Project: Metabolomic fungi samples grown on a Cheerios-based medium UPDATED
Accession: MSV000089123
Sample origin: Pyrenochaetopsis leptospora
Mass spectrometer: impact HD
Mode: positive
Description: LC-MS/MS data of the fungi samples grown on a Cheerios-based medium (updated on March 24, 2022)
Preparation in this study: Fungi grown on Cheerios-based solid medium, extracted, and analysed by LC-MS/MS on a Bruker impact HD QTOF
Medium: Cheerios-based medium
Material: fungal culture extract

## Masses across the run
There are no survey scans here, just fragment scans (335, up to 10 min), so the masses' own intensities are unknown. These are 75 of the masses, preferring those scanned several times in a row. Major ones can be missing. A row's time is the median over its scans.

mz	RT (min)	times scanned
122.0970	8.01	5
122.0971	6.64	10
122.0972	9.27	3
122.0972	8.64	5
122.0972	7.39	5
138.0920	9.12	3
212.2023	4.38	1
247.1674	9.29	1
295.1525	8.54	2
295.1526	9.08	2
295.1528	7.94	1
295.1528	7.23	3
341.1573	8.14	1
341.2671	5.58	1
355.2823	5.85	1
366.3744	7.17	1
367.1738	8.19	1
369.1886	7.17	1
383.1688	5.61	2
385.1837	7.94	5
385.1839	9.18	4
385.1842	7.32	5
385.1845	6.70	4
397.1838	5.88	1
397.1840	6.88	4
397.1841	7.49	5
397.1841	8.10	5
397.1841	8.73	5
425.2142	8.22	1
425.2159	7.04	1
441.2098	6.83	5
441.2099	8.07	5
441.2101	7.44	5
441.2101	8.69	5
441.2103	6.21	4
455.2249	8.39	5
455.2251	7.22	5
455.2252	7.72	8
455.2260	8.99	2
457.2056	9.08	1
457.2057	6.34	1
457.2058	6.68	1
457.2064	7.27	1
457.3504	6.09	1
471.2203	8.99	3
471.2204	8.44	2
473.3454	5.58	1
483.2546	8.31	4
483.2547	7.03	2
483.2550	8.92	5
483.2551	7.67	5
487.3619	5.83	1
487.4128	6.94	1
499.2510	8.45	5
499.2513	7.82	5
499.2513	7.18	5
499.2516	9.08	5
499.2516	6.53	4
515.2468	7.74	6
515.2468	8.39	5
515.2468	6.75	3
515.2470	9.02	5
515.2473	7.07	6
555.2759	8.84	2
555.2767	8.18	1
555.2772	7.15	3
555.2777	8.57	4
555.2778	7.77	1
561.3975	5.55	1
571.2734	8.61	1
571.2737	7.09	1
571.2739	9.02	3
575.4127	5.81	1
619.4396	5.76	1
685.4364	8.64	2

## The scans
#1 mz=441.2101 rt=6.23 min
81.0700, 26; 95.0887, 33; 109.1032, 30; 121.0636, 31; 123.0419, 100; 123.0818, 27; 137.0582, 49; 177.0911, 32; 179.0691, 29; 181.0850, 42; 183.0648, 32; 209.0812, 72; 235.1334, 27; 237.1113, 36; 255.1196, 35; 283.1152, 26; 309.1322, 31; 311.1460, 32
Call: Ion C20H34NaO9+, likely [M+Na]+ of C20H34O9; structure open. This scan alone may not settle the call. Estimated probability 0.81.
Assigned peaks: 309.1322: C14H22NaO6+; 81.0700: C6H9+

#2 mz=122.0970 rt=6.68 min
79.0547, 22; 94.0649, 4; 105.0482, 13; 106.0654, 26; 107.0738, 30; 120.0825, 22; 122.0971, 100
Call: Ion C8H12N+, likely [M+H]+ of C8H11N; structure open. Estimated probability 0.98. Class: Pyridines and derivatives.
Assigned peaks: 122.0971: C8H12N+ precursor; 107.0738: C7H9N+•; 106.0654: C7H8N+; 94.0649: C6H8N+; 79.0547: C6H7+
Structure candidates for C8H11N [M+H]+, most likely first: 2,4,6-Trimethylpyridine, Cc1cc(C)nc(C)c1 0.38; 2,3,6-trimethylpyridine, Cc1ccc(C)c(C)n1 0.04; none of these 0.58

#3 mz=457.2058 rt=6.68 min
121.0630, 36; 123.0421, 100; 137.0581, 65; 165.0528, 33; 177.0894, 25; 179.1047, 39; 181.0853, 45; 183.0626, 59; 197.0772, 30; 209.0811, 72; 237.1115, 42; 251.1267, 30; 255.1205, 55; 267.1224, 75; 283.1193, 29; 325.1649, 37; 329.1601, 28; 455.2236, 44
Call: Ion C20H34NaO10+, likely [M+Na]+ of C20H34O10; structure open. This scan alone may not settle the call. Estimated probability 0.71.
Assigned peaks: 329.1601: C16H25O7+; 325.1649: C17H25O6+; 179.1047: C9H16NaO2+

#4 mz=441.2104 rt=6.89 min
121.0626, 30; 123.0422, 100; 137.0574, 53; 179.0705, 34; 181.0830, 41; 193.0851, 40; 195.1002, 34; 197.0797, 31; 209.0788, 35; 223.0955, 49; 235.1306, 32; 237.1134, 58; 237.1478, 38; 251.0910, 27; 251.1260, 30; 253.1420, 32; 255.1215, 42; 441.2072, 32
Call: Ion C20H34NaO9+, likely [M+Na]+ of C20H34O9; structure open. Estimated probability 0.83.
Assigned peaks: 441.2072: C20H34NaO9+ precursor; 237.1478: C14H21O3+; 223.0955: C12H15O4+

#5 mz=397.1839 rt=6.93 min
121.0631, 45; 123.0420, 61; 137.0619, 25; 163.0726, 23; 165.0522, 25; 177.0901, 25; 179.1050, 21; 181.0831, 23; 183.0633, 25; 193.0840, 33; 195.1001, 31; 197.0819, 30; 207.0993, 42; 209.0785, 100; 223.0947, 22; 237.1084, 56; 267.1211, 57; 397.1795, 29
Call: Ion C18H30NaO8+, likely [M+Na]+ of C18H30O8; structure open. Estimated probability 0.86.
Assigned peaks: 397.1795: C18H30NaO8+ precursor; 207.0993: C10H16NaO3+; 163.0726: C8H12NaO2+

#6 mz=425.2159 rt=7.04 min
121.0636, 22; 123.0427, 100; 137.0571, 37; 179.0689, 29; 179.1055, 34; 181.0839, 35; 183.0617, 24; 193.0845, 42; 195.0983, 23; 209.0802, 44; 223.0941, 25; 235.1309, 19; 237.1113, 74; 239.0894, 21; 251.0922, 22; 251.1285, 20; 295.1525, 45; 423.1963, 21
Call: Ion C20H34NaO8+, likely [M+Na]+ of C20H34O8; structure open. This scan alone may not settle the call. Estimated probability 0.83.
Assigned peaks: 223.0941: C10H16NaO4+; 179.1055: C11H15O2+

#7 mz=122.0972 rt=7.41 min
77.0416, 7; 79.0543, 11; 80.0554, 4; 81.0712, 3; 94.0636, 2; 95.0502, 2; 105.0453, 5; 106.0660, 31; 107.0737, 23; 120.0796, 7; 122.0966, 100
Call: Ion C8H12N+, likely [M+H]+ of C8H11N; structure open. Estimated probability 1.00.
Assigned peaks: 122.0966: C8H12N+ precursor; 107.0737: C7H9N+•; 106.0660: C7H8N+; 79.0543: C6H7+
Structure candidates for C8H11N [M+H]+, most likely first: 2,4,6-Trimethylpyridine, Cc1cc(C)nc(C)c1 0.38; 2,3,6-trimethylpyridine, Cc1ccc(C)c(C)n1 0.04; none of these 0.58

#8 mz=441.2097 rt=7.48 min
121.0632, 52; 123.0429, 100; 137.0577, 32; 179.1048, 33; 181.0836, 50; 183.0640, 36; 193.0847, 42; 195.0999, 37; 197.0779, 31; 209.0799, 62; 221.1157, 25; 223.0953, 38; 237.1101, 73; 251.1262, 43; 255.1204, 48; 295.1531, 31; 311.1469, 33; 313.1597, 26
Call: Ion C20H34NaO9+, likely [M+Na]+ of C20H34O9; structure open. This scan alone may not settle the call. Estimated probability 0.81.
Assigned peaks: 313.1597: C14H26NaO6+; 179.1048: C9H16NaO2+

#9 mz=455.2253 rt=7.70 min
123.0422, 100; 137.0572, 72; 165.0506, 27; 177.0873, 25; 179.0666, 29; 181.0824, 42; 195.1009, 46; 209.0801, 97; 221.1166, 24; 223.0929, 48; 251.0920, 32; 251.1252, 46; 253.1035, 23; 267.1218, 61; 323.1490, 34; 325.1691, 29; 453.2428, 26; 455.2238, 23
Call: Ion C21H36NaO9+, likely [M+Na]+ of C21H36O9; structure open. This scan alone may not settle the call. Estimated probability 0.78.
Assigned peaks: 455.2238: C21H36NaO9+ precursor; 253.1035: C11H18NaO5+; 223.0929: C10H16NaO4+; 221.1166: C13H17O3+

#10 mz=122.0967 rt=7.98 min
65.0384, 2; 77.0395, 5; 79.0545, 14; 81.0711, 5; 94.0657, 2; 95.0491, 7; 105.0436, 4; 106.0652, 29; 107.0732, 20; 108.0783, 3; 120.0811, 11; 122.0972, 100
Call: Ion C8H12N+, likely [M+H]+ of C8H11N; structure open. Estimated probability 1.00. Class: Pyridines and derivatives.
Assigned peaks: 122.0972: C8H12N+ precursor; 107.0732: C7H9N+•; 106.0652: C7H8N+; 94.0657: C6H8N+; 79.0545: C6H7+; 77.0395: C6H5+; 65.0384: C5H5+
Structure candidates for C8H11N [M+H]+, most likely first: 2,4,6-Trimethylpyridine, Cc1cc(C)nc(C)c1 0.38; 2,3,6-trimethylpyridine, Cc1ccc(C)c(C)n1 0.04; none of these 0.58

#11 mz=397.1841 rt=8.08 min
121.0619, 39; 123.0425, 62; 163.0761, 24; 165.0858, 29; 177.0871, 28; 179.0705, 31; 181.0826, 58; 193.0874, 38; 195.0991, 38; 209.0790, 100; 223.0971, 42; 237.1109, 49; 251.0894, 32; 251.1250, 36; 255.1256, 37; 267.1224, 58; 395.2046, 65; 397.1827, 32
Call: Ion C18H30NaO8+, likely [M+Na]+ of C18H30O8; structure open. This scan alone may not settle the call. Estimated probability 0.84.
Assigned peaks: 397.1827: C18H30NaO8+ precursor; 251.0894: C11H16NaO5+; 223.0971: C12H15O4+; 163.0761: C10H11O2+

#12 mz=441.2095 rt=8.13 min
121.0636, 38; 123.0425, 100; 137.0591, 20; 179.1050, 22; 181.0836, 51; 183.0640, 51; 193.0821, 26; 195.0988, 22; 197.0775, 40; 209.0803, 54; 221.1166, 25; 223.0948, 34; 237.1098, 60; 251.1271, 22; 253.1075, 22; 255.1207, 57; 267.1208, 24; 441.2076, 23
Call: Ion C20H34NaO9+, likely [M+Na]+ of C20H34O9; structure open. This scan alone may not settle the call. Estimated probability 0.79.
Assigned peaks: 441.2076: C20H34NaO9+ precursor; 253.1075: C13H17O5+; 221.1166: C13H17O3+

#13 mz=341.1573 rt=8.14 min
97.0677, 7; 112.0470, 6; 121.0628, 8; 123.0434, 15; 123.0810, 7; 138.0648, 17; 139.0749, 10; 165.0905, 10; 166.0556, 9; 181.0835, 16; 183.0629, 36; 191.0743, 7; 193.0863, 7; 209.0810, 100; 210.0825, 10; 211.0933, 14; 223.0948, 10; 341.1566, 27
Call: Ion C15H26NaO7+, likely [M+Na]+ of C15H26O7; structure open. Estimated probability 0.74.
Assigned peaks: 341.1566: C15H26NaO7+ precursor; 211.0933: C9H16NaO4+; 165.0905: C10H13O2+; 139.0749: C8H11O2+; 123.0810: C8H11O+

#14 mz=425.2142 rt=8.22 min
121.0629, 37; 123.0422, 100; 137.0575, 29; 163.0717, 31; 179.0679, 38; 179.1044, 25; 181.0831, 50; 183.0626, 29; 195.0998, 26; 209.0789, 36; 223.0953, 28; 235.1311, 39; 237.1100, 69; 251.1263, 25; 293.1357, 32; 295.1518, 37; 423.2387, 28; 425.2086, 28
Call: Ion C20H34NaO8+, likely [M+Na]+ of C20H34O8; structure open. This scan alone may not settle the call. Estimated probability 0.82.
Assigned peaks: 293.1357: C14H22NaO5+; 179.1044: C9H16NaO2+; 163.0717: C8H12NaO2+

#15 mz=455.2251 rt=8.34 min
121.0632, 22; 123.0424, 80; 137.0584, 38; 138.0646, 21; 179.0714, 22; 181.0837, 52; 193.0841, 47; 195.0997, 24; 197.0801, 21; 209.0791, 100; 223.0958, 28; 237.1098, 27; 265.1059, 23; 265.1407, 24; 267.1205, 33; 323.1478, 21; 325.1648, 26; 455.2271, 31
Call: Ion C21H36NaO9+, likely [M+Na]+ of C21H36O9; structure open. This scan alone may not settle the call. Estimated probability 0.77.
Assigned peaks: 455.2271: C21H36NaO9+ precursor; 325.1648: C17H25O6+; 323.1478: C15H24NaO6+; 265.1407: C13H22NaO4+; 265.1059: C12H18NaO5+; 223.0958: C12H15O4+

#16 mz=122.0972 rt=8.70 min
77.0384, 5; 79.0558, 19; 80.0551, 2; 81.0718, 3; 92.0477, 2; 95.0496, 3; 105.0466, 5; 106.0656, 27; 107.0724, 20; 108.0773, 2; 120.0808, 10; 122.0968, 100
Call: Ion C8H12N+, likely [M+H]+ of C8H11N; structure open. Estimated probability 1.00.
Assigned peaks: 122.0968: C8H12N+ precursor; 107.0724: C7H9N+•; 106.0656: C7H8N+; 77.0384: C6H5+
Structure candidates for C8H11N [M+H]+, most likely first: 2,4,6-Trimethylpyridine, Cc1cc(C)nc(C)c1 0.38; 2,3,6-trimethylpyridine, Cc1ccc(C)c(C)n1 0.04; none of these 0.58

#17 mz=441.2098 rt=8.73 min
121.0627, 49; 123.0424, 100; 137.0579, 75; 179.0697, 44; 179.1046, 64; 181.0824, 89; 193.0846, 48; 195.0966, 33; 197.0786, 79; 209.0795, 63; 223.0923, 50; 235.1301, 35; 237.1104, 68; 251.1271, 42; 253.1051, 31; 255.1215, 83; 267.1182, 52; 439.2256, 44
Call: Ion C20H34NaO9+, likely [M+Na]+ of C20H34O9; structure open. This scan alone may not settle the call. Estimated probability 0.81.
Assigned peaks: 223.0923: C10H16NaO4+; 179.1046: C9H16NaO2+

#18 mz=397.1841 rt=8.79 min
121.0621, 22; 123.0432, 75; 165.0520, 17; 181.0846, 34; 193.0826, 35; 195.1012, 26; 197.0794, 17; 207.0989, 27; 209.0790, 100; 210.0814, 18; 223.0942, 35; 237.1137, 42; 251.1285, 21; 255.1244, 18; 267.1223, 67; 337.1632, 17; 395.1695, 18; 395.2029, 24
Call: Ion C18H30NaO8+, likely [M+Na]+ of C18H30O8; structure open. Estimated probability 0.85.
Assigned peaks: 223.0942: C10H16NaO4+; 207.0989: C10H16NaO3+

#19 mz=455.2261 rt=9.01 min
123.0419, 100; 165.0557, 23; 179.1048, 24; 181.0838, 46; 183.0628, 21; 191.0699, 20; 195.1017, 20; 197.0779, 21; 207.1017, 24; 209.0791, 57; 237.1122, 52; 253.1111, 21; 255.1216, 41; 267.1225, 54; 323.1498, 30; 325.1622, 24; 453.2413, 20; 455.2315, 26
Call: Ion C21H36NaO9+, likely [M+Na]+ of C21H36O9; structure open. This scan alone may not settle the call. Estimated probability 0.77.
Assigned peaks: 207.1017: C12H15O3+; 191.0699: C11H11O3+; 179.1048: C9H16NaO2+

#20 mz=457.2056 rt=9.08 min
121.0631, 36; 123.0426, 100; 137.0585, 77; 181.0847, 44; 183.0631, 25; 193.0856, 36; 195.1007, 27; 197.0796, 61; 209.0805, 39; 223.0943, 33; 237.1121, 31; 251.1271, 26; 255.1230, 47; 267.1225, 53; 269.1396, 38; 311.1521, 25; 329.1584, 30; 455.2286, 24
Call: Ion C20H34NaO10+, likely [M+Na]+ of C20H34O10; structure open. Estimated probability 0.82.
Assigned peaks: 269.1396: C14H21O5+

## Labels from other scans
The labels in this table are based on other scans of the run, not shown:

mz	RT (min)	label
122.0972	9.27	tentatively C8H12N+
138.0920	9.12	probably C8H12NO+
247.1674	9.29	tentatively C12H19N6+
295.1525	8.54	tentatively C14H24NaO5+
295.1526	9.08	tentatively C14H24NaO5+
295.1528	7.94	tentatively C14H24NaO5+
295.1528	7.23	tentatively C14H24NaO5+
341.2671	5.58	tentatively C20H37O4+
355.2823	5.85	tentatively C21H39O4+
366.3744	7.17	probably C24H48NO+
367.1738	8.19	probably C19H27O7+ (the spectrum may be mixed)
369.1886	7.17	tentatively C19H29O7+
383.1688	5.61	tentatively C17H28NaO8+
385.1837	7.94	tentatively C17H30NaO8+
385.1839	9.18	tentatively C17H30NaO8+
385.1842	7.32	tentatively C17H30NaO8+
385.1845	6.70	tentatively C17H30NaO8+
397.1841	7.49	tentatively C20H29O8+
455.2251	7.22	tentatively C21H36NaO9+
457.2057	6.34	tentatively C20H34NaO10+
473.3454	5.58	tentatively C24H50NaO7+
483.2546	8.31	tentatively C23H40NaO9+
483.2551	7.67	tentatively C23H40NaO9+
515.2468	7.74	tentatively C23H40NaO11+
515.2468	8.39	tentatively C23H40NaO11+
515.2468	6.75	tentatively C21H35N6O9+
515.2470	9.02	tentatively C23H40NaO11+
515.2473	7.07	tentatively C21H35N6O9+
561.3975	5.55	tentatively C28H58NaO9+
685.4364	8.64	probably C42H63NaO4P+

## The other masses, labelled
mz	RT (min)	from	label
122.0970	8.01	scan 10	probably C8H11N [M+H]+
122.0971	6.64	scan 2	probably C8H11N [M+H]+
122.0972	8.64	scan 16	probably C8H11N [M+H]+
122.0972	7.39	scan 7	probably C8H11N [M+H]+
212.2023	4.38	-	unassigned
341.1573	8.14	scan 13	probably C15H26O7 [M+Na]+
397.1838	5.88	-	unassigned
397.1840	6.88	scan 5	probably C18H30O8 [M+Na]+
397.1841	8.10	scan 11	probably C18H30O8 [M+Na]+
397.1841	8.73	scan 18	probably C18H30O8 [M+Na]+
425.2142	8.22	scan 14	probably C20H34O8 [M+Na]+
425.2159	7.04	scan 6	probably C20H34O8 [M+Na]+
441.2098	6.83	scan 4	probably C20H34O9 [M+Na]+
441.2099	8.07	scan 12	probably C20H34O9 [M+Na]+
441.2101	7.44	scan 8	probably C20H34O9 [M+Na]+
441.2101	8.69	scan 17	probably C20H34O9 [M+Na]+
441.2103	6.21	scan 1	probably C20H34O9 [M+Na]+
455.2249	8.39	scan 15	probably C21H36O9 [M+Na]+
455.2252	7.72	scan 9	probably C21H36O9 [M+Na]+
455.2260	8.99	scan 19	probably C21H36O9 [M+Na]+
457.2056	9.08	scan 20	probably C20H34O10 [M+Na]+
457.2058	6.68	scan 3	probably C20H34O10 [M+Na]+
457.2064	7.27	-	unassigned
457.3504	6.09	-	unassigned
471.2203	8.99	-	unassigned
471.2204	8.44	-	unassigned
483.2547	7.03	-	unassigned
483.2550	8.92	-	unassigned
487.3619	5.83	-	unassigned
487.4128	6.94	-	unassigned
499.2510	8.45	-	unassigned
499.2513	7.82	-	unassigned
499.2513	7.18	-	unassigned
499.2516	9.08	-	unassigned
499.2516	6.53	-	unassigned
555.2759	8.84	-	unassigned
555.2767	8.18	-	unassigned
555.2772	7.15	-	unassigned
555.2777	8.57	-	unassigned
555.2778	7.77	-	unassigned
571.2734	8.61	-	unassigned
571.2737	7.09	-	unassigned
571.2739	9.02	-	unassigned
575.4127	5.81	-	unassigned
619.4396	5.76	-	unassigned